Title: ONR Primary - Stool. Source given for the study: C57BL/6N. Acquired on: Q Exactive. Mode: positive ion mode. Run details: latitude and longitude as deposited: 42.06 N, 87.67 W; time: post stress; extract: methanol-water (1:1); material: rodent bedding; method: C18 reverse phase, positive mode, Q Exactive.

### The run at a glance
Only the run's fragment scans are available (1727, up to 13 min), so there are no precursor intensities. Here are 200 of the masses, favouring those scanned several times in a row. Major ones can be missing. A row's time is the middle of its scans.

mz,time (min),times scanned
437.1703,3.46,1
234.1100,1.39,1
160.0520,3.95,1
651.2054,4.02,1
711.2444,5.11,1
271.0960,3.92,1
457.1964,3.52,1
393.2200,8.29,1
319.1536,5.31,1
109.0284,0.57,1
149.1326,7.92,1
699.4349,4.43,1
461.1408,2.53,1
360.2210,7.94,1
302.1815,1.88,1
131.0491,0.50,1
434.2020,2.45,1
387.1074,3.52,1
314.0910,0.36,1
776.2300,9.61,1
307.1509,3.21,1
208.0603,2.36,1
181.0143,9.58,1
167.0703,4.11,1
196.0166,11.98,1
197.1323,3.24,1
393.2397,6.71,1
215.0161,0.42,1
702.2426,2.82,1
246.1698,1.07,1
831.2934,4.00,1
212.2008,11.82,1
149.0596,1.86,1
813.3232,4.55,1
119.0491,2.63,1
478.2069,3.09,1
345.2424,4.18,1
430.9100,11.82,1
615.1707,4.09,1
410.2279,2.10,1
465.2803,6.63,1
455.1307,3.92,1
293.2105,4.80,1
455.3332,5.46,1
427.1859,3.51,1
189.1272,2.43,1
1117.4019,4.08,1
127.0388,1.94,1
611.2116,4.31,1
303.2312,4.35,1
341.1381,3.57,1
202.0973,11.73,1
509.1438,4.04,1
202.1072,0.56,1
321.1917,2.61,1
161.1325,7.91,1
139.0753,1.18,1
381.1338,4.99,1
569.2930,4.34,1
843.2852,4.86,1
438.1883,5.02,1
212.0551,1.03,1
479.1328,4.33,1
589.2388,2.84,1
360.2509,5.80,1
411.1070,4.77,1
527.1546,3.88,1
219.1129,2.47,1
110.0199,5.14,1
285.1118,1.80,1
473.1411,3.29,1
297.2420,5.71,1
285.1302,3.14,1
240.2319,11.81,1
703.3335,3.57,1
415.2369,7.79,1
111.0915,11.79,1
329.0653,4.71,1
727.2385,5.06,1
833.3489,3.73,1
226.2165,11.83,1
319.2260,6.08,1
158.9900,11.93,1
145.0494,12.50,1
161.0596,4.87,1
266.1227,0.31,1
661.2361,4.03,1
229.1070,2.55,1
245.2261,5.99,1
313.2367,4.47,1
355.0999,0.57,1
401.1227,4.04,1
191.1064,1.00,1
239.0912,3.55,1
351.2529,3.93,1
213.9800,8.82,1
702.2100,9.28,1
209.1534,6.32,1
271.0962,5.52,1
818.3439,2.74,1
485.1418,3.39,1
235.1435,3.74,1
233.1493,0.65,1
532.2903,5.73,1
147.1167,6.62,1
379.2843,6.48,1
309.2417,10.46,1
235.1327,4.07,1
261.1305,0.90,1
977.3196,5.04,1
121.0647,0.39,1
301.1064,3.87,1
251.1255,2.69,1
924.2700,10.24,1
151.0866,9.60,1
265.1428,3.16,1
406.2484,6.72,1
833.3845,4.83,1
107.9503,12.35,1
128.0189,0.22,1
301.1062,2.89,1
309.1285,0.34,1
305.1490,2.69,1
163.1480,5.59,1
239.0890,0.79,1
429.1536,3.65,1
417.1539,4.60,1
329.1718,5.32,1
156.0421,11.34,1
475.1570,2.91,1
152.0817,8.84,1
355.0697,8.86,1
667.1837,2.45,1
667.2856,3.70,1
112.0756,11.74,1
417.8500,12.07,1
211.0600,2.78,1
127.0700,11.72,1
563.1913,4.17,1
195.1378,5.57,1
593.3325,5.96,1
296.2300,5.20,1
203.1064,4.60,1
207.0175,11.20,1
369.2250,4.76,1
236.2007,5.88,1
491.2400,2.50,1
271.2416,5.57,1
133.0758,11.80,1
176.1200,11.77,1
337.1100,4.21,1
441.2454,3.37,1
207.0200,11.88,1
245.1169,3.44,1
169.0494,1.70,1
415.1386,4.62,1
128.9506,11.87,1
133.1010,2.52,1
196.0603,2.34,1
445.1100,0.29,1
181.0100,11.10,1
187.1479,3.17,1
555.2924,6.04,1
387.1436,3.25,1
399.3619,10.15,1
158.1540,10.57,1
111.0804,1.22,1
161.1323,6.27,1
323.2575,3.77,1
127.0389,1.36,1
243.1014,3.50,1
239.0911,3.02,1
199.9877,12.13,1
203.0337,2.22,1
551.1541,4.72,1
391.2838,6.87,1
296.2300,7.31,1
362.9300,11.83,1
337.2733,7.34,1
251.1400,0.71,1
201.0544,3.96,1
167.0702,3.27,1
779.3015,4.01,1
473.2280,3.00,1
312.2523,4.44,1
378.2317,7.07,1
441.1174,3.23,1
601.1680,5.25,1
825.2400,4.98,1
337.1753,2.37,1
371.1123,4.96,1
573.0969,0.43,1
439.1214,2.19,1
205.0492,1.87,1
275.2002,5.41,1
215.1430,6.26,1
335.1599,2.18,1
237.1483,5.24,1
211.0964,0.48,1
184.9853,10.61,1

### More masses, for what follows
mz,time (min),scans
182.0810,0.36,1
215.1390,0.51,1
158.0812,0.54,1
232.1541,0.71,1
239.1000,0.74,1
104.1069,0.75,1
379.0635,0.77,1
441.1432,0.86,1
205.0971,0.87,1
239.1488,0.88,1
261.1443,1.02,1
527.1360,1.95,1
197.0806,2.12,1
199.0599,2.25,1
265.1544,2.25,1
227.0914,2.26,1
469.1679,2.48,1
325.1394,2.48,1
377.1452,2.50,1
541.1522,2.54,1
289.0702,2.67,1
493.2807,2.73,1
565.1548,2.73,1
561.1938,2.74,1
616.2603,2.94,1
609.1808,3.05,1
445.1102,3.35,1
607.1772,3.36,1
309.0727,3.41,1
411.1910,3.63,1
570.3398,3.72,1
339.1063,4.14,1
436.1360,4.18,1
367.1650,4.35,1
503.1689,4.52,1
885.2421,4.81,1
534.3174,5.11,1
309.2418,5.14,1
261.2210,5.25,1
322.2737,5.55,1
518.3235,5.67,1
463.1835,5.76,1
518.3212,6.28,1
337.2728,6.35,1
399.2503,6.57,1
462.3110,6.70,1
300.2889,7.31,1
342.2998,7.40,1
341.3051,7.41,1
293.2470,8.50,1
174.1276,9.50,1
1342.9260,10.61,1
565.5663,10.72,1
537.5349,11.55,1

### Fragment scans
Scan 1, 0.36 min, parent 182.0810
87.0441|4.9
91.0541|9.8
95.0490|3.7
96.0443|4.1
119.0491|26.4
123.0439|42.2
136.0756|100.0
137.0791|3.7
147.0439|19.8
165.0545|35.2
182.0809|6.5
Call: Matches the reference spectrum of Tyrosine. Formula C9H11NO3, ion [M+H]+, structure NC(Cc1ccc(O)cc1)C(=O)O. Regioisomers cannot be ruled out by MS2.
Assigned peaks:
182.0809 C9H12NO3+ precursor
165.0545 C9H9O3+
147.0439 C9H7O2+
136.0756 C8H10NO+
123.0439 C7H7O2+
119.0491 C8H7O+
95.0490 C6H7O+
91.0541 C7H7+

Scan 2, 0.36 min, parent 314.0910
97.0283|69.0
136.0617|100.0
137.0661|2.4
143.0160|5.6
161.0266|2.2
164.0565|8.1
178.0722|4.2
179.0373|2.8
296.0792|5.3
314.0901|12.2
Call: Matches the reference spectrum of 5'-Deoxy-5'-(methylsulfinyl)adenosine. Formula C11H15N5O4S, ion [M+H]+, structure CS(=O)CC1OC(n2cnc3c(N)ncnc32)C(O)C1O.
Assigned peaks:
314.0901 C11H16N5O4S+ precursor
178.0722 C7H8N5O+
164.0565 C6H6N5O+
143.0160 C6H7O2S+
136.0617 C5H6N5+ protonated adenine
97.0283 C5H5O2+

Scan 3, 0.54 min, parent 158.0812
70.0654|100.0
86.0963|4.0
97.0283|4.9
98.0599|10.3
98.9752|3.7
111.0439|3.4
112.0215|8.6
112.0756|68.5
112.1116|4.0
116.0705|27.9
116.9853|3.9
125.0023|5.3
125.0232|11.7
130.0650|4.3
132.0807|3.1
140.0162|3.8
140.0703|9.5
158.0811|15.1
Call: Tentatively N-acetylproline, CC(=O)N1CCCC1C(=O)O or a related isomer (C7H11NO3, [M+H]+).
Assigned peaks:
158.0811 C7H12NO3+ precursor
140.0703 C7H10NO2+
116.0705 C5H10NO2+
112.0756 C6H10NO+
98.0599 C5H8NO+
97.0283 C5H5O2+
86.0963 C5H12N+
70.0654 C4H8N+
Structure candidates for C7H11NO3 [M+H]+, most likely first:
N-acetylproline, CC(=O)N1CCCC1C(=O)O, p=0.46
other, p=0.54

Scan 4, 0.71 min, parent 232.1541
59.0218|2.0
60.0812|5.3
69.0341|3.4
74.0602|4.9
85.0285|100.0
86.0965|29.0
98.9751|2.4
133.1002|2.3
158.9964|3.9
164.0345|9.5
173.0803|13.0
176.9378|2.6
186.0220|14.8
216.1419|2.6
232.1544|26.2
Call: Fragments are those of a acylcarnitine. Mass fits CAR 4:0, C11H21NO4, as [M+H]+.
Assigned peaks:
232.1544 C11H22NO4+ precursor
173.0803 C8H13O4+
86.0965 C5H12N+
85.0285 C4H5O2+
74.0602 C3H8NO+
60.0812 C3H10N+

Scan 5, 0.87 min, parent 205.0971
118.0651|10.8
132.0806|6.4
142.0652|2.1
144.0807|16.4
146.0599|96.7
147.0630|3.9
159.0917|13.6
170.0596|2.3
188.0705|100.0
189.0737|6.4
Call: C11H12N2O2, seen as [M+H]+. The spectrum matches Tryptophan, NC(Cc1c[nH]c2ccccc12)C(=O)O (MSI level 2). Ambiguous: O=C(O)CNCc1c[nH]c2ccccc12 fits too.
Assigned peaks:
188.0705 C11H10NO2+
170.0596 C11H8NO+
159.0917 C10H11N2+
146.0599 C9H8NO+
144.0807 C10H10N+
142.0652 C10H8N+
132.0806 C9H10N+
118.0651 C8H8N+

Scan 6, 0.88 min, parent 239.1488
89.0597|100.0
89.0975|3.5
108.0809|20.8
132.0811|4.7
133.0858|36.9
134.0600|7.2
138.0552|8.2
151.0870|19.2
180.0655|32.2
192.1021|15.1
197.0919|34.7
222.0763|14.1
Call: Tentatively pentaethylene glycol, OCCOCCOCCOCCOCCO or a related isomer (C10H22O6, [M+H]+).
Assigned peaks:
133.0858 C6H13O3+
89.0597 C4H9O2+
Structure candidates for C10H22O6 [M+H]+, most likely first:
pentaethylene glycol, OCCOCCOCCOCCOCCO, p=0.44
other, p=0.56

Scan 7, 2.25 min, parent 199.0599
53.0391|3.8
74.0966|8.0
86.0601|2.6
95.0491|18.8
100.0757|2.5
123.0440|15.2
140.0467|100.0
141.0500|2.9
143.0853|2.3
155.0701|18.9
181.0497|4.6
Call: Neutral formula C9H10O5 ([M+H]+); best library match Syringic acid, SMILES COc1cc(C(=O)O)cc(OC)c1O.
Assigned peaks:
181.0497 C9H9O4+
155.0701 C8H11O3+
140.0467 C7H8O3+•
123.0440 C7H7O2+
95.0491 C6H7O+
53.0391 C4H5+

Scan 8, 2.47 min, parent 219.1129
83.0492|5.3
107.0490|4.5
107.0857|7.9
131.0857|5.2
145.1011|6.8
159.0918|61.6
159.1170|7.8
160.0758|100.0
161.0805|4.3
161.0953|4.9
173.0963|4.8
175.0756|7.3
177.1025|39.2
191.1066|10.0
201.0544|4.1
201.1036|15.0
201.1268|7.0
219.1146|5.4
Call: Tentatively N-Acetylserotonin, CC(=O)NCCc1c[nH]c2ccc(O)cc12 or a related isomer (C12H14N2O2, [M+H]+).
Assigned peaks:
219.1146 C12H15N2O2+ precursor
177.1025 C10H13N2O+
175.0756 C11H11O2+
161.0953 C11H13O+
160.0758 C10H10NO+
159.0918 C10H11N2+
145.1011 C11H13+
131.0857 C10H11+
107.0857 C8H11+
107.0490 C7H7O+
83.0492 C5H7O+
Structure candidates for C12H14N2O2 [M+H]+, most likely first:
N-Acetylserotonin, CC(=O)NCCc1c[nH]c2ccc(O)cc12, p=0.09
N-[2-(2-oxo-1,3-dihydroindol-3-yl)ethyl]acetamide, CC(=O)NCCC1C(=O)Nc2ccccc21, p=0.09
1-acetyl-1,2,3,3a,8,8ahexahydropyrrolo[2,3-b]indol-3a-ol, CC(=O)N1CCC2(O)c3ccccc3NC12, p=0.04
other, p=0.78

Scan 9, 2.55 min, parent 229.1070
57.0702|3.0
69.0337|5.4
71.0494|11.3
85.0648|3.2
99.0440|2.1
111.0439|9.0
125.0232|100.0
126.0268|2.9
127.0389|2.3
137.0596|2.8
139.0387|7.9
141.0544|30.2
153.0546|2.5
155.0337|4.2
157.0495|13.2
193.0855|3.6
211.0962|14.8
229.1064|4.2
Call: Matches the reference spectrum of LL-P880gamma. Formula C11H16O5, ion [M+H]+, structure O(C)c1cc(C(O)C(O)CCC)oc(=O)c1.
Assigned peaks:
229.1064 C11H17O5+ precursor
211.0962 C11H15O4+
193.0855 C11H13O3+
157.0495 C7H9O4+ (piece *C(O)c1cc(OC)cc(=O)o1)
155.0337 C7H7O4+ (piece *C(O)c1cc(OC)cc(=O)o1)
153.0546 C8H9O3+
141.0544 C7H9O3+
139.0387 C7H7O3+
137.0596 C8H9O2+
127.0389 C6H7O3+ (piece *c1cc(OC)cc(=O)o1)
125.0232 C6H5O3+ (piece *c1cc(OC)cc(=O)o1)
111.0439 C6H7O2+
99.0440 C5H7O2+
85.0648 C5H9O+
71.0494 C4H7O+
69.0337 C4H5O+
57.0702 C4H9+

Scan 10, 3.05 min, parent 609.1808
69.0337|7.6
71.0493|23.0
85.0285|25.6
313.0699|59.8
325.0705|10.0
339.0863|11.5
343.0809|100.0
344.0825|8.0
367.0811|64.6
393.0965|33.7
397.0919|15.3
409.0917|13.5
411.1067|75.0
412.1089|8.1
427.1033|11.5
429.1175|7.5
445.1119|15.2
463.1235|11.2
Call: Tentatively COc1cc(-c2cc(=O)c3c(O)c(C4OC(CO)C(O)C(O)C4OC4OC(C)C(O)C(O)C4O)c(O)cc3o2)ccc1O or a related isomer (C28H32O15, [M+H]+). Likely class: Flavonoids.
Assigned peaks:
463.1235 C22H23O11+
445.1119 C22H21O10+
429.1175 C22H21O9+
427.1033 C22H19O9+
411.1067 C22H19O8+
397.0919 C21H17O8+
367.0811 C20H15O7+
343.0809 C18H15O7+
339.0863 C19H15O6+
325.0705 C18H13O6+
313.0699 C17H13O6+
85.0285 C4H5O2+
71.0493 C4H7O+
69.0337 C4H5O+

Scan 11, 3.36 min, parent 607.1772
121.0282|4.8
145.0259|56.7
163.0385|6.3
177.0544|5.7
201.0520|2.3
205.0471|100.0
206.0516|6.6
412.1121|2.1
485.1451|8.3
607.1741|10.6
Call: Tentatively benzoylpaeoniflorin, CC12CC3(O)OC(O1)C1(COC(=O)c4ccccc4)C3CC21OC1OC(COC(=O)c2ccccc2)C(O)C(O)C1O or a related isomer (C30H32O12, [M+Na]+).
Assigned peaks:
607.1741 C30H32NaO12+ precursor
485.1451 C25H25O10+
205.0471 C9H10NaO4+
177.0544 C10H9O3+
163.0385 C9H7O3+
145.0259 C7H6NaO2+
121.0282 C7H5O2+
Structure candidates for C30H32O12 [M+Na]+, most likely first:
benzoylpaeoniflorin, CC12CC3(O)OC(O1)C1(COC(=O)c4ccccc4)C3CC21OC1OC(COC(=O)c2ccccc2)C(O)C(O)C1O, p=0.23
COC1OC2(C)CC(=O)C3CC2(OC2OC(OC(=O)c4ccccc4)C(O)C(O)C2O)C13COC(=O)c1ccccc1, p=0.13
COC12CC3(C)OC(O1)C1(COC(=O)c4ccccc4)C2CC31OC1OC(OC(=O)c2ccccc2)C(O)C(O)C1O, p=0.10
2'-O-Benzoylpaeoniflorin, CC12CC3(O)OC(O1)C1(COC(=O)c4ccccc4)C3CC21OC1OC(CO)C(O)C(O)C1OC(=O)c1ccccc1, p=0.06
other, p=0.48

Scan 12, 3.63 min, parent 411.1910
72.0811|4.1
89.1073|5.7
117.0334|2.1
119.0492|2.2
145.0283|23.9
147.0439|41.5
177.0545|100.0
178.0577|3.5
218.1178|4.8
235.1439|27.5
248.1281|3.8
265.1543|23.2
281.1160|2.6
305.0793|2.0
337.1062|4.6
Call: Likely COc1cc(C=CC(=O)NCCCCNC(=O)C=Cc2ccc(O)cc2)ccc1O (C23H26N2O5, [M+H]+).
Assigned peaks:
337.1062 C20H17O5+
265.1543 C14H21N2O3+
235.1439 C13H19N2O2+ (piece *NCCCCNC(=O)C=Cc1ccc(O)cc1)
218.1178 C13H16NO2+ (piece *CCCCNC(=O)C=Cc1ccc(O)cc1)
177.0545 C10H9O3+ feruloyl acylium
147.0439 C9H7O2+ coumaroyl acylium
145.0283 C9H5O2+
89.1073 C4H13N2+
72.0811 C4H10N+
Structure candidates for C23H26N2O5 [M+H]+, most likely first:
COc1cc(C=CC(=O)NCCCCNC(=O)C=Cc2ccc(O)cc2)ccc1O, p=0.73
Coumaroyl feruloylputrescine, COc1cc(C=CC(=O)N(CCCCN)C(=O)C=Cc2ccc(O)cc2)ccc1O, p=0.04
other, p=0.23

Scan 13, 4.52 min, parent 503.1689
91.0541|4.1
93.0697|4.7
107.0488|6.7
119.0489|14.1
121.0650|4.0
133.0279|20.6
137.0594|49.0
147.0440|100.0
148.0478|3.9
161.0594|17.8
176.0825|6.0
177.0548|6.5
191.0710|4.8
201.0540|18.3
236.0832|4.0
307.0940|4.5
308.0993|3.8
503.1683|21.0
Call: Tentatively COc1cc(C2Oc3c(OC)cc(C=CC=O)cc3C2COC(=O)C=Cc2ccc(O)cc2)ccc1O or a related isomer (C29H26O8, [M+H]+).
Assigned peaks:
503.1683 C29H27O8+ precursor
201.0540 C12H9O3+
191.0710 C11H11O3+
177.0548 C10H9O3+
161.0594 C10H9O2+
147.0440 C9H7O2+
137.0594 C8H9O2+
133.0279 C8H5O2+
121.0650 C8H9O+
119.0489 C8H7O+
107.0488 C7H7O+
93.0697 C7H9+
91.0541 C7H7+
Structure candidates for C29H26O8 [M+H]+, most likely first:
COc1cc(C2Oc3c(OC)cc(C=CC=O)cc3C2COC(=O)C=Cc2ccc(O)cc2)ccc1O, p=0.42
other, p=0.58

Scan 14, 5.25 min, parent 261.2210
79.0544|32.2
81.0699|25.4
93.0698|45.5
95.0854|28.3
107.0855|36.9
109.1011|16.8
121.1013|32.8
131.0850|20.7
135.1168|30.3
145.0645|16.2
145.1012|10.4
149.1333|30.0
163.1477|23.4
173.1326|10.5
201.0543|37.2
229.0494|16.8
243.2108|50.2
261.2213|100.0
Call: Tentatively the lipid FA 18:3 (C18H30O2, [M+H-H2O]+).
Assigned peaks:
261.2213 C18H29O+ precursor
243.2108 C18H27+
173.1326 C13H17+
163.1477 C12H19+
149.1333 C11H17+
145.1012 C11H13+
135.1168 C10H15+
131.0850 C10H11+
121.1013 C9H13+
109.1011 C8H13+
107.0855 C8H11+
95.0854 C7H11+
93.0698 C7H9+
81.0699 C6H9+
79.0544 C6H7+

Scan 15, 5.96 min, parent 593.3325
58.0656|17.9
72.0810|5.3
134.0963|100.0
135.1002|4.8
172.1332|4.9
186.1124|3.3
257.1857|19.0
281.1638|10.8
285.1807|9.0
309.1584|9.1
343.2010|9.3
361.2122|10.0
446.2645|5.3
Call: [M+H]+ of C33H44N4O6; probably Acremonamide, CC(C)C1NC(=O)C(C(C)C)OC(=O)C(C)N(C)C(=O)C(Cc2ccccc2)NC(=O)C(Cc2ccccc2)N(C)C1=O or a near isomer.
Assigned peaks:
446.2645 C24H36N3O5+
361.2122 C20H29N2O4+
343.2010 C20H27N2O3+
285.1807 C14H25N2O4+
281.1638 C18H21N2O+
257.1857 C13H25N2O3+
172.1332 C9H18NO2+
134.0963 C9H12N+
72.0810 C4H10N+
58.0656 C3H8N+

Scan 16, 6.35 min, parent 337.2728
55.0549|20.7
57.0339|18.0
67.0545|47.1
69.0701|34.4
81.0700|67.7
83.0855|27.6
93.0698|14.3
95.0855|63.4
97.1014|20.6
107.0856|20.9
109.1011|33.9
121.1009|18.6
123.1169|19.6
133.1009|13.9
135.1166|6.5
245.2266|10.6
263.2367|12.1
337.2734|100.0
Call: Tentatively the lipid MG 18:2 (C21H38O4, [M+H-H2O]+).
Assigned peaks:
337.2734 C21H37O3+ precursor
263.2367 C18H31O+
245.2266 C18H29+
135.1166 C10H15+
133.1009 C10H13+
123.1169 C9H15+
121.1009 C9H13+
109.1011 C8H13+
107.0856 C8H11+
97.1014 C7H13+
95.0855 C7H11+
93.0698 C7H9+
83.0855 C6H11+
81.0700 C6H9+
69.0701 C5H9+
67.0545 C5H7+
57.0339 C3H5O+
55.0549 C4H7+

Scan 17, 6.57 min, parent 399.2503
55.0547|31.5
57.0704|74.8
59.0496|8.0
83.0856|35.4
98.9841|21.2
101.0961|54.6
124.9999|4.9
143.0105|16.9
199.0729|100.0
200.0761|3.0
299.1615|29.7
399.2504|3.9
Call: Best structure, with high confidence: Tri(butoxyethyl)phosphate, CCCCOCCOP(=O)(OCCOCCCC)OCCOCCCC (C18H39O7P, [M+H]+).
Assigned peaks:
399.2504 C18H40O7P+ precursor
299.1615 C12H28O6P+ (piece *OP(=O)(OCCOCCCC)OCCOCCCC)
199.0729 C6H16O5P+
143.0105 C2H8O5P+
124.9999 C2H6O4P+
101.0961 C6H13O+ (piece *CCOCCCC)
98.9841 H4O4P+
83.0856 C6H11+
59.0496 C3H7O+
57.0704 C4H9+ (piece *CCCC)
55.0547 C4H7+
Structure candidates for C18H39O7P [M+H]+, most likely first:
Tri(butoxyethyl)phosphate, CCCCOCCOP(=O)(OCCOCCCC)OCCOCCCC, p=0.97
other, p=0.03

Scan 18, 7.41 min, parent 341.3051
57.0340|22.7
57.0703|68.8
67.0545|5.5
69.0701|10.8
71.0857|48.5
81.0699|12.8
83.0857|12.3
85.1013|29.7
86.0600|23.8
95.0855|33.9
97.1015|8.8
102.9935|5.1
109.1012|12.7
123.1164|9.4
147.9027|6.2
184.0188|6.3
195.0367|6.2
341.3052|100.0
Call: Probably MG 18:0, C21H42O4, as [M+H-H2O]+.
Assigned peaks:
341.3052 C21H41O3+ precursor
123.1164 C9H15+
109.1012 C8H13+
97.1015 C7H13+
95.0855 C7H11+
85.1013 C6H13+
83.0857 C6H11+
81.0699 C6H9+
71.0857 C5H11+
69.0701 C5H9+
67.0545 C5H7+
57.0703 C4H9+
57.0340 C3H5O+

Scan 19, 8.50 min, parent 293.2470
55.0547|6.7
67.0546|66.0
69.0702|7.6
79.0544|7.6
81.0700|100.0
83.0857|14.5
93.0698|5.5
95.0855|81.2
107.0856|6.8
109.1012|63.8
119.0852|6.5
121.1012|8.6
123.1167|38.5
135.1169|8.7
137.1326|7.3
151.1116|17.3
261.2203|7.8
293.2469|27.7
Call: Tentatively the lipid FA 18:3 methyl ester (C19H32O2, [M+H]+).
Assigned peaks:
293.2469 C19H33O2+ precursor
261.2203 C18H29O+
151.1116 C10H15O+
137.1326 C10H17+
135.1169 C10H15+
123.1167 C9H15+
121.1012 C9H13+
119.0852 C9H11+
109.1012 C8H13+
107.0856 C8H11+
95.0855 C7H11+
93.0698 C7H9+
83.0857 C6H11+
81.0700 C6H9+
79.0544 C6H7+
69.0702 C5H9+
67.0546 C5H7+
55.0547 C4H7+

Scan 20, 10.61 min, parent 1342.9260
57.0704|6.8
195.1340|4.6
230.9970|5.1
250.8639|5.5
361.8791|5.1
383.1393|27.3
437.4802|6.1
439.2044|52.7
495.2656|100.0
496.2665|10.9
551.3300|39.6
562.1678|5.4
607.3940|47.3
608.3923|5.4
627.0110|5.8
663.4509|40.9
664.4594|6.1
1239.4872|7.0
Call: Likely Tris(2,4-di-tert-butylphenyl)phosphate, CC(C)(C)c1ccc(OP(=O)(Oc2ccc(C(C)(C)C)cc2C(C)(C)C)Oc2ccc(C(C)(C)C)cc2C(C)(C)C)c(C(C)(C)C)c1 (C42H63O4P, [2M+NH4]+). This ion alone may not settle the call.
Assigned peaks:
495.2656 C30H40O4P+
230.9970 C8H9O4P2+
57.0704 C4H9+ (piece *C(C)(C)C)

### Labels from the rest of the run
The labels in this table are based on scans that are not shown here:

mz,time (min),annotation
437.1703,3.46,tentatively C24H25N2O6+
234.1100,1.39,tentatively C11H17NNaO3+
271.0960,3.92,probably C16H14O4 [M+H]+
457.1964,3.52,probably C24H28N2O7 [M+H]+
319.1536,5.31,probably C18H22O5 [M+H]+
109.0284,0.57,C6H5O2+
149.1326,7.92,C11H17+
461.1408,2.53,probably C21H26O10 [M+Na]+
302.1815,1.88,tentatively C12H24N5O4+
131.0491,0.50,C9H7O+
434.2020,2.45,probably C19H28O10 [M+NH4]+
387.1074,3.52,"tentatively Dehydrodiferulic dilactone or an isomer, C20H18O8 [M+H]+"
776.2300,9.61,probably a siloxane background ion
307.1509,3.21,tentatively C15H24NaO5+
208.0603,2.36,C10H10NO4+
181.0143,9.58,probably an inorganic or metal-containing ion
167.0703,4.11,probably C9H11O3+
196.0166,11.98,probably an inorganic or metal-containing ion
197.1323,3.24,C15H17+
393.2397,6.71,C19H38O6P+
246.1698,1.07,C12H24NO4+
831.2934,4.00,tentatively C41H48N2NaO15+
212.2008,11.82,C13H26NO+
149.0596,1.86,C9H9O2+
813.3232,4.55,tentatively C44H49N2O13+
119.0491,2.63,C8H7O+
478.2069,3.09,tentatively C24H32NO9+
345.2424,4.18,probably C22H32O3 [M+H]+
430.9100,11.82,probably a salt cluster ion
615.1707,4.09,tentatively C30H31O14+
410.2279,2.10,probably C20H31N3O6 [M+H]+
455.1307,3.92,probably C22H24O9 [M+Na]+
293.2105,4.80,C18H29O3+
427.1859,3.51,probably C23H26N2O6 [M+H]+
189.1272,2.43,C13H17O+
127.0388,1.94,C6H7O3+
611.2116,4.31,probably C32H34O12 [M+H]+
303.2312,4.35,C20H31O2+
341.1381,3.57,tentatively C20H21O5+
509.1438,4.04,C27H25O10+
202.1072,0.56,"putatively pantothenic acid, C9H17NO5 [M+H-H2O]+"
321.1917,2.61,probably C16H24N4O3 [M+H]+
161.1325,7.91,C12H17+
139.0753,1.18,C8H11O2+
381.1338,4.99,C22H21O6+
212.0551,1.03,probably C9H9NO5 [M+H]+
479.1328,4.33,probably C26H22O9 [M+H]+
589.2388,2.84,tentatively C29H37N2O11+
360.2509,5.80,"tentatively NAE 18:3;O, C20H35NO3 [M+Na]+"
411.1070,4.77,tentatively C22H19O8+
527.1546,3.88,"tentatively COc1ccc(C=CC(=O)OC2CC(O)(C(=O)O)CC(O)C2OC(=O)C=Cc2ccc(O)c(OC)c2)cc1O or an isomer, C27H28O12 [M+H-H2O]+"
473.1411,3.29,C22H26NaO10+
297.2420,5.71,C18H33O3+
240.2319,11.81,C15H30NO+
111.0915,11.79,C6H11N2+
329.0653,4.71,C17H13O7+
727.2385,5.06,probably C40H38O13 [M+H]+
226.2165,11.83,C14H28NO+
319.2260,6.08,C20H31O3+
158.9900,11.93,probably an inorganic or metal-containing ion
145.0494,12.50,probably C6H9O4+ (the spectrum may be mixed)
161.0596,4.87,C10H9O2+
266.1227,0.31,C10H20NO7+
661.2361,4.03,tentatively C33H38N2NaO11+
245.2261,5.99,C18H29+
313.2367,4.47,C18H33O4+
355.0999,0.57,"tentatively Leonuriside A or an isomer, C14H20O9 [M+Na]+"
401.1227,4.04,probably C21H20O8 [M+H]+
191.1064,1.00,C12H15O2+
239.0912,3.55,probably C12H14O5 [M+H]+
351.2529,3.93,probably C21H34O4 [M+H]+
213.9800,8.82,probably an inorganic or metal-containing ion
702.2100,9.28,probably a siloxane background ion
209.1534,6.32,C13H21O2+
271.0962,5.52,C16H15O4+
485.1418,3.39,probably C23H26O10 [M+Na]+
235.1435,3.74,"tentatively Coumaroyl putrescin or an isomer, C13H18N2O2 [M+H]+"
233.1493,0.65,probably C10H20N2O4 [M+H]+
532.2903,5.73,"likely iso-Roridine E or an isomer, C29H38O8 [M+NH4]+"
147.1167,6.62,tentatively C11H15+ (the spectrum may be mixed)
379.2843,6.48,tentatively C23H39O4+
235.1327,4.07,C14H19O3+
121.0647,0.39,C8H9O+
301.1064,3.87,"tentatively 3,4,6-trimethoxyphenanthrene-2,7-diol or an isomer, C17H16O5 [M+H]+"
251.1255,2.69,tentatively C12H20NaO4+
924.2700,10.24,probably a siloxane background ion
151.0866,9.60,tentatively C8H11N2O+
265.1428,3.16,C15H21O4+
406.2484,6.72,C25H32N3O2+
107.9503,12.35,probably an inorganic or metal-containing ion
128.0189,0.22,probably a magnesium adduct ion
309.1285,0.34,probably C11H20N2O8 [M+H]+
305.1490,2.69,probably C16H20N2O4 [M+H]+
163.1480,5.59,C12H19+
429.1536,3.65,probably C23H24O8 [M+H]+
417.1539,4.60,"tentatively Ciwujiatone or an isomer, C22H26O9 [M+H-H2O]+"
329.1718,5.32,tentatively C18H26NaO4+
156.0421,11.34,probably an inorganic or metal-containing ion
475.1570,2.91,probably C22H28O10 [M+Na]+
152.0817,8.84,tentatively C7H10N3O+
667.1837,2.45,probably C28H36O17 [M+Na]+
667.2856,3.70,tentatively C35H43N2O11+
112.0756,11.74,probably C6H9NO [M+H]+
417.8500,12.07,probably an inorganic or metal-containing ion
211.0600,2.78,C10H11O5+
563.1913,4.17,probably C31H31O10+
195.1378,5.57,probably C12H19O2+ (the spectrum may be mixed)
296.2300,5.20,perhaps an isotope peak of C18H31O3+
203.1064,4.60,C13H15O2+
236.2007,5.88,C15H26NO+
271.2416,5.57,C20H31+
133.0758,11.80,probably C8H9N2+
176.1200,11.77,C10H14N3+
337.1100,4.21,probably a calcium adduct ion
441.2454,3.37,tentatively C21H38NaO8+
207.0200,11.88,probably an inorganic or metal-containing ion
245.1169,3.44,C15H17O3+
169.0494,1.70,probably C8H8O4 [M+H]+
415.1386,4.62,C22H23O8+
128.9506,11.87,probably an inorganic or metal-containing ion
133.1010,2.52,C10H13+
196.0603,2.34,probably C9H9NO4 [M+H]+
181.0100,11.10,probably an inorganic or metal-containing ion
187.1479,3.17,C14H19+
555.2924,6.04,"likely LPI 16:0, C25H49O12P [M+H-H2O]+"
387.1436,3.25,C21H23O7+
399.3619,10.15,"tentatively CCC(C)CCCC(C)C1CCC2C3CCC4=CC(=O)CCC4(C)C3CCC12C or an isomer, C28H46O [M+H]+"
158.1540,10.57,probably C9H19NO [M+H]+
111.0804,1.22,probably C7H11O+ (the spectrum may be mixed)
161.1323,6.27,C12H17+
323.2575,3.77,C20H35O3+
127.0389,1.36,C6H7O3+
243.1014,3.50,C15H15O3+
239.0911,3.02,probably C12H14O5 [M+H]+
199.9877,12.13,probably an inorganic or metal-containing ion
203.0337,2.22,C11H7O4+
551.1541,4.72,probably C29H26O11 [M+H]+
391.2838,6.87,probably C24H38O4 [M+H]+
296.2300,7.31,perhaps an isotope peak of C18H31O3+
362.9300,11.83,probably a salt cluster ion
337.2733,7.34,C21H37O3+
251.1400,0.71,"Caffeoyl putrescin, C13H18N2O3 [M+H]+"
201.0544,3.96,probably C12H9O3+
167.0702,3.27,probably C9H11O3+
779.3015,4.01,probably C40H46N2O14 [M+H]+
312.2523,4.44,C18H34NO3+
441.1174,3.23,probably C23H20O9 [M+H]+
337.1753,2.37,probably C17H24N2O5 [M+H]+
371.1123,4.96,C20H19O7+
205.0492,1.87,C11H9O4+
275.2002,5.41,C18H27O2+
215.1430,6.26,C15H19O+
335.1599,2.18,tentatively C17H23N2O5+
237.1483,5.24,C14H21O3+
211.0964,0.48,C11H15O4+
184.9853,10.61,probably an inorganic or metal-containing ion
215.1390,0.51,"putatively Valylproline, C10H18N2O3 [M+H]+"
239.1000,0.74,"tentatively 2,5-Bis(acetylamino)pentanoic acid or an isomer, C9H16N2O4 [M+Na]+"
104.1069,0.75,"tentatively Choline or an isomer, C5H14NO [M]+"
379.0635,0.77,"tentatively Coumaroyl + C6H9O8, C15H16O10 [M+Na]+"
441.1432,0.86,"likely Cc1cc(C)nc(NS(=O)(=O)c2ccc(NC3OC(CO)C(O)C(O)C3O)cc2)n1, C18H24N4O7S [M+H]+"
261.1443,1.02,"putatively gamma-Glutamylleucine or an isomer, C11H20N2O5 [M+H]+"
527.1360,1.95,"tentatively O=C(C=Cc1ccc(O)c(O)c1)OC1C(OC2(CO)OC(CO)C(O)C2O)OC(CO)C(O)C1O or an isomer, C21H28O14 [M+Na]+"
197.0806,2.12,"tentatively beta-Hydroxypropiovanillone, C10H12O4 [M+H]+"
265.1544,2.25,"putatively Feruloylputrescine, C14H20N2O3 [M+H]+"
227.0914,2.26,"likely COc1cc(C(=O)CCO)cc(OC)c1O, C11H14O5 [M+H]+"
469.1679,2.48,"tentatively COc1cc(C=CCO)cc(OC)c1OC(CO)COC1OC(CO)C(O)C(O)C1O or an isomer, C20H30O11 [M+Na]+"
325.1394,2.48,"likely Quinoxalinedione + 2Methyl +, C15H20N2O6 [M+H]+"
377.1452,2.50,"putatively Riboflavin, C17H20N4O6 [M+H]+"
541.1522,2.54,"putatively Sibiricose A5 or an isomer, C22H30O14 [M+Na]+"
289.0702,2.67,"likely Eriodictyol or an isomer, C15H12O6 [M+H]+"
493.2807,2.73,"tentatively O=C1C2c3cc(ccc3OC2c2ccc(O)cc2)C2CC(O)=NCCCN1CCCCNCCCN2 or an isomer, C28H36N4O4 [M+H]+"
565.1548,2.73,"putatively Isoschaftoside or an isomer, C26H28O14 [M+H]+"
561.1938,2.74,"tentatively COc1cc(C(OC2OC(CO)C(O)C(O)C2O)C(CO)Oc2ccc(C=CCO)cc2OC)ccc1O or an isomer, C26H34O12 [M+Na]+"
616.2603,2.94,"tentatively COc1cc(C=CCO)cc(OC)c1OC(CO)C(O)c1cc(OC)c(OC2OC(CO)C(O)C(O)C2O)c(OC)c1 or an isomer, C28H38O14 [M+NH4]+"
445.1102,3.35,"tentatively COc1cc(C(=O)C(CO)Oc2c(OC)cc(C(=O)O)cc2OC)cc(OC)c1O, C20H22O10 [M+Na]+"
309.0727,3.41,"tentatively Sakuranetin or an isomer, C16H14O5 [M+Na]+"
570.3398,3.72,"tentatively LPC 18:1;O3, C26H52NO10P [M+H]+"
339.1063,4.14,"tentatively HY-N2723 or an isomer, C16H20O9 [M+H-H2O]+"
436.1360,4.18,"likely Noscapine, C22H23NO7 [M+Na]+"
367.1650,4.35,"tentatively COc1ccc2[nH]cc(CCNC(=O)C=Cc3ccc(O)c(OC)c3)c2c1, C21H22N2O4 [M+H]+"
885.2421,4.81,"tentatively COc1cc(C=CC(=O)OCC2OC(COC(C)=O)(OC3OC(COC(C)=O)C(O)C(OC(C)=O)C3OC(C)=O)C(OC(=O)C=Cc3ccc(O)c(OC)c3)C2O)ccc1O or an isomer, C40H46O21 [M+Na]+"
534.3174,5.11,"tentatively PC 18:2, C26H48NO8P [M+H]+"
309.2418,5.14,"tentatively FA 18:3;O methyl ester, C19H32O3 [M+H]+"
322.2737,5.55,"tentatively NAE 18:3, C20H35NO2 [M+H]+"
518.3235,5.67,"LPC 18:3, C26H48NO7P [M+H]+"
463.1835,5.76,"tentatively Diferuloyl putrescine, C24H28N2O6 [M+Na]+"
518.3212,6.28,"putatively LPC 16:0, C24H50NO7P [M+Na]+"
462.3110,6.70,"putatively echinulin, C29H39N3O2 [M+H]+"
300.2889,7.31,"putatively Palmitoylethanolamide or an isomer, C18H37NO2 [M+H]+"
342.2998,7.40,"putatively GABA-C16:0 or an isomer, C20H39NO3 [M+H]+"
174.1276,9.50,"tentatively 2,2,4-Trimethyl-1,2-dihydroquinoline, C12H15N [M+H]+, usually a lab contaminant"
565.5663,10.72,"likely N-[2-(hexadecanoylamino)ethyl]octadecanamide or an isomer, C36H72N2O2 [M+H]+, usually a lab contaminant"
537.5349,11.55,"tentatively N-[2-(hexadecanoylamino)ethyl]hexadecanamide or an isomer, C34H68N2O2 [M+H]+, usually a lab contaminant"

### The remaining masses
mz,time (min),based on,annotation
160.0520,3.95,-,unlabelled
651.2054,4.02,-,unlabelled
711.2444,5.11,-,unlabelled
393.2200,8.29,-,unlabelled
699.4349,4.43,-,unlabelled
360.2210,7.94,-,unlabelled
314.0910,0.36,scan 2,"putatively 5'-Deoxy-5'-(methylsulfinyl)adenosine, C11H15N5O4S [M+H]+"
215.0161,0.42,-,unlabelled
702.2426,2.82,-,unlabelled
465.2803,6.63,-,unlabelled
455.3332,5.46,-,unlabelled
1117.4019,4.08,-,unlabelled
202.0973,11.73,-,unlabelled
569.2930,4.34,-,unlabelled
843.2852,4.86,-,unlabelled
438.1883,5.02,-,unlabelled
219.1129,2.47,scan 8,"tentatively N-Acetylserotonin or an isomer, C12H14N2O2 [M+H]+"
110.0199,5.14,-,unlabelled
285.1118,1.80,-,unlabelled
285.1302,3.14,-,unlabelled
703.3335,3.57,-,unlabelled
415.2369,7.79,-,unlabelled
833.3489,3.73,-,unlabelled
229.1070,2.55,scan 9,"putatively LL-P880gamma, C11H16O5 [M+H]+"
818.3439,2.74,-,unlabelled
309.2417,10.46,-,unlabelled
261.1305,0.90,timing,"probably [M+Na]+ of the molecule that gives 239.1488 (tentatively pentaethylene glycol or an isomer), usually a lab contaminant"
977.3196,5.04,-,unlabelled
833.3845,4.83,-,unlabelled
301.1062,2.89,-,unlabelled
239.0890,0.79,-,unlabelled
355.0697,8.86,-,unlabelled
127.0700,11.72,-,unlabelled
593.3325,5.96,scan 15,"likely Acremonamide or an isomer, C33H44N4O6 [M+H]+"
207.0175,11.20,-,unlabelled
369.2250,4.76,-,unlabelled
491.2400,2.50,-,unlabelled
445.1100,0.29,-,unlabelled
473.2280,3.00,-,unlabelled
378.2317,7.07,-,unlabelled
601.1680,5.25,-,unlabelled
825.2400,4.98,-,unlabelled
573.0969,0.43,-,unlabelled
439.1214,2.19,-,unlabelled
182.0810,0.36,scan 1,"putatively Tyrosine, C9H11NO3 [M+H]+"
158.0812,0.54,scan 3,"tentatively N-acetylproline or an isomer, C7H11NO3 [M+H]+"
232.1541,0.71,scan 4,"CAR 4:0, C11H21NO4 [M+H]+"
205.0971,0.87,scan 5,"putatively Tryptophan or an isomer, C11H12N2O2 [M+H]+"
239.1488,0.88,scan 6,"tentatively pentaethylene glycol or an isomer, C10H22O6 [M+H]+, usually a lab contaminant"
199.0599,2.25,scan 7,"putatively Syringic acid, C9H10O5 [M+H]+"
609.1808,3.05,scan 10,"tentatively COc1cc(-c2cc(=O)c3c(O)c(C4OC(CO)C(O)C(O)C4OC4OC(C)C(O)C(O)C4O)c(O)cc3o2)ccc1O or an isomer, C28H32O15 [M+H]+"
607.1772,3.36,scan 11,"tentatively benzoylpaeoniflorin or an isomer, C30H32O12 [M+Na]+"
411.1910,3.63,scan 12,"likely COc1cc(C=CC(=O)NCCCCNC(=O)C=Cc2ccc(O)cc2)ccc1O, C23H26N2O5 [M+H]+"
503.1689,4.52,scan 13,"tentatively COc1cc(C2Oc3c(OC)cc(C=CC=O)cc3C2COC(=O)C=Cc2ccc(O)cc2)ccc1O or an isomer, C29H26O8 [M+H]+"
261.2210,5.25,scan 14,"tentatively FA 18:3, C18H30O2 [M+H-H2O]+"
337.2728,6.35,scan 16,"tentatively MG 18:2, C21H38O4 [M+H-H2O]+"
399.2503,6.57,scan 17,"Tri(butoxyethyl)phosphate, C18H39O7P [M+H]+, usually a lab contaminant"
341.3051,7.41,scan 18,"likely MG 18:0, C21H42O4 [M+H-H2O]+"
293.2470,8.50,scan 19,"tentatively FA 18:3 methyl ester, C19H32O2 [M+H]+"
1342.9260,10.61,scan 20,"likely Tris(2,4-di-tert-butylphenyl)phosphate, C42H63O4P [2M+NH4]+, usually a lab contaminant"

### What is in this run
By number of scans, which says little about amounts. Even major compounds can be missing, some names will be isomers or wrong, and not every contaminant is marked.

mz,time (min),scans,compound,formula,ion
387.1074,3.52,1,tentatively Dehydrodiferulic dilactone or an isomer,C20H18O8,[M+H]+
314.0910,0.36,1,putatively 5'-Deoxy-5'-(methylsulfinyl)adenosine,C11H15N5O4S,[M+H]+
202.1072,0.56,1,putatively pantothenic acid,C9H17NO5,[M+H-H2O]+
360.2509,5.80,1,tentatively NAE 18:3;O,C20H35NO3,[M+Na]+
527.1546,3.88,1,tentatively COc1ccc(C=CC(=O)OC2CC(O)(C(=O)O)CC(O)C2OC(=O)C=Cc2ccc(O)c(OC)c2)cc1O or an isomer,C27H28O12,[M+H-H2O]+
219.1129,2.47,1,tentatively N-Acetylserotonin or an isomer,C12H14N2O2,[M+H]+
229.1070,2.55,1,putatively LL-P880gamma,C11H16O5,[M+H]+
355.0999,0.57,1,tentatively Leonuriside A or an isomer,C14H20O9,[M+Na]+
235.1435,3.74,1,tentatively Coumaroyl putrescin or an isomer,C13H18N2O2,[M+H]+
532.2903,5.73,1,likely iso-Roridine E or an isomer,C29H38O8,[M+NH4]+
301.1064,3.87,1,"tentatively 3,4,6-trimethoxyphenanthrene-2,7-diol or an isomer",C17H16O5,[M+H]+
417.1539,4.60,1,tentatively Ciwujiatone or an isomer,C22H26O9,[M+H-H2O]+
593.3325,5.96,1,likely Acremonamide or an isomer,C33H44N4O6,[M+H]+
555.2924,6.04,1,likely LPI 16:0,C25H49O12P,[M+H-H2O]+
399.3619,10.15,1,tentatively CCC(C)CCCC(C)C1CCC2C3CCC4=CC(=O)CCC4(C)C3CCC12C or an isomer,C28H46O,[M+H]+
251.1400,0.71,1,Caffeoyl putrescin,C13H18N2O3,[M+H]+
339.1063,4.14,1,tentatively HY-N2723 or an isomer,C16H20O9,[M+H-H2O]+
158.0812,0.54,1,tentatively N-acetylproline or an isomer,C7H11NO3,[M+H]+
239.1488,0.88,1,"tentatively pentaethylene glycol or an isomer, usually a lab contaminant",C10H22O6,[M+H]+
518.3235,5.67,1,LPC 18:3,C26H48NO7P,[M+H]+
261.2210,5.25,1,tentatively FA 18:3,C18H30O2,[M+H-H2O]+
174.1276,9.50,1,"tentatively 2,2,4-Trimethyl-1,2-dihydroquinoline, usually a lab contaminant",C12H15N,[M+H]+
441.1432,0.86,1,likely Cc1cc(C)nc(NS(=O)(=O)c2ccc(NC3OC(CO)C(O)C(O)C3O)cc2)n1,C18H24N4O7S,[M+H]+
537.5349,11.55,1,"tentatively N-[2-(hexadecanoylamino)ethyl]hexadecanamide or an isomer, usually a lab contaminant",C34H68N2O2,[M+H]+
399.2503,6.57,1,"Tri(butoxyethyl)phosphate, usually a lab contaminant",C18H39O7P,[M+H]+
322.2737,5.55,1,tentatively NAE 18:3,C20H35NO2,[M+H]+
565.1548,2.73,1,putatively Isoschaftoside or an isomer,C26H28O14,[M+H]+
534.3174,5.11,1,tentatively PC 18:2,C26H48NO8P,[M+H]+
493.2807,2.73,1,tentatively O=C1C2c3cc(ccc3OC2c2ccc(O)cc2)C2CC(O)=NCCCN1CCCCNCCCN2 or an isomer,C28H36N4O4,[M+H]+
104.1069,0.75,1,tentatively Choline or an isomer,C5H14NO,[M]+
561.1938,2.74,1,tentatively COc1cc(C(OC2OC(CO)C(O)C(O)C2O)C(CO)Oc2ccc(C=CCO)cc2OC)ccc1O or an isomer,C26H34O12,[M+Na]+
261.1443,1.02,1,putatively gamma-Glutamylleucine or an isomer,C11H20N2O5,[M+H]+
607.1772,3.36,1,tentatively benzoylpaeoniflorin or an isomer,C30H32O12,[M+Na]+
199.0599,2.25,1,putatively Syringic acid,C9H10O5,[M+H]+
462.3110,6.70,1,putatively echinulin,C29H39N3O2,[M+H]+
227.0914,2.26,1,likely COc1cc(C(=O)CCO)cc(OC)c1O,C11H14O5,[M+H]+
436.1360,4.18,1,likely Noscapine,C22H23NO7,[M+Na]+
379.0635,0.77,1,tentatively Coumaroyl + C6H9O8,C15H16O10,[M+Na]+
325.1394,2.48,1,likely Quinoxalinedione + 2Methyl +,C15H20N2O6,[M+H]+
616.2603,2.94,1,tentatively COc1cc(C=CCO)cc(OC)c1OC(CO)C(O)c1cc(OC)c(OC2OC(CO)C(O)C(O)C2O)c(OC)c1 or an isomer,C28H38O14,[M+NH4]+
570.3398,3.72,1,tentatively LPC 18:1;O3,C26H52NO10P,[M+H]+
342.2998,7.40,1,putatively GABA-C16:0 or an isomer,C20H39NO3,[M+H]+
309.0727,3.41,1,tentatively Sakuranetin or an isomer,C16H14O5,[M+Na]+
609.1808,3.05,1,tentatively COc1cc(-c2cc(=O)c3c(O)c(C4OC(CO)C(O)C(O)C4OC4OC(C)C(O)C(O)C4O)c(O)cc3o2)ccc1O or an isomer,C28H32O15,[M+H]+
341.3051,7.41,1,likely MG 18:0,C21H42O4,[M+H-H2O]+
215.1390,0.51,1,putatively Valylproline,C10H18N2O3,[M+H]+
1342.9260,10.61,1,"likely Tris(2,4-di-tert-butylphenyl)phosphate, usually a lab contaminant",C42H63O4P,[2M+NH4]+
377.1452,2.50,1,putatively Riboflavin,C17H20N4O6,[M+H]+
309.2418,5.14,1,tentatively FA 18:3;O methyl ester,C19H32O3,[M+H]+
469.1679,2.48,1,tentatively COc1cc(C=CCO)cc(OC)c1OC(CO)COC1OC(CO)C(O)C(O)C1O or an isomer,C20H30O11,[M+Na]+
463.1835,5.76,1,tentatively Diferuloyl putrescine,C24H28N2O6,[M+Na]+
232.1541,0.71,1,CAR 4:0,C11H21NO4,[M+H]+
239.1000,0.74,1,"tentatively 2,5-Bis(acetylamino)pentanoic acid or an isomer",C9H16N2O4,[M+Na]+
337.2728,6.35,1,tentatively MG 18:2,C21H38O4,[M+H-H2O]+
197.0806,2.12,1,tentatively beta-Hydroxypropiovanillone,C10H12O4,[M+H]+
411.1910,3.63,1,likely COc1cc(C=CC(=O)NCCCCNC(=O)C=Cc2ccc(O)cc2)ccc1O,C23H26N2O5,[M+H]+
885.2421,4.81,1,tentatively COc1cc(C=CC(=O)OCC2OC(COC(C)=O)(OC3OC(COC(C)=O)C(O)C(OC(C)=O)C3OC(C)=O)C(OC(=O)C=Cc3ccc(O)c(OC)c3)C2O)ccc1O or an isomer,C40H46O21,[M+Na]+
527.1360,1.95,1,tentatively O=C(C=Cc1ccc(O)c(O)c1)OC1C(OC2(CO)OC(CO)C(O)C2O)OC(CO)C(O)C1O or an isomer,C21H28O14,[M+Na]+
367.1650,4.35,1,tentatively COc1ccc2[nH]cc(CCNC(=O)C=Cc3ccc(O)c(OC)c3)c2c1,C21H22N2O4,[M+H]+
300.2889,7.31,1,putatively Palmitoylethanolamide or an isomer,C18H37NO2,[M+H]+
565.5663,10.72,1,"likely N-[2-(hexadecanoylamino)ethyl]octadecanamide or an isomer, usually a lab contaminant",C36H72N2O2,[M+H]+
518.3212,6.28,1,putatively LPC 16:0,C24H50NO7P,[M+Na]+
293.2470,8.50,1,tentatively FA 18:3 methyl ester,C19H32O2,[M+H]+
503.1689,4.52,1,tentatively COc1cc(C2Oc3c(OC)cc(C=CC=O)cc3C2COC(=O)C=Cc2ccc(O)cc2)ccc1O or an isomer,C29H26O8,[M+H]+
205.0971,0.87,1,putatively Tryptophan or an isomer,C11H12N2O2,[M+H]+
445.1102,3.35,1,tentatively COc1cc(C(=O)C(CO)Oc2c(OC)cc(C(=O)O)cc2OC)cc(OC)c1O,C20H22O10,[M+Na]+
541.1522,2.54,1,putatively Sibiricose A5 or an isomer,C22H30O14,[M+Na]+
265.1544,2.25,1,putatively Feruloylputrescine,C14H20N2O3,[M+H]+
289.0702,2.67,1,likely Eriodictyol or an isomer,C15H12O6,[M+H]+
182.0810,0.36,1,putatively Tyrosine,C9H11NO3,[M+H]+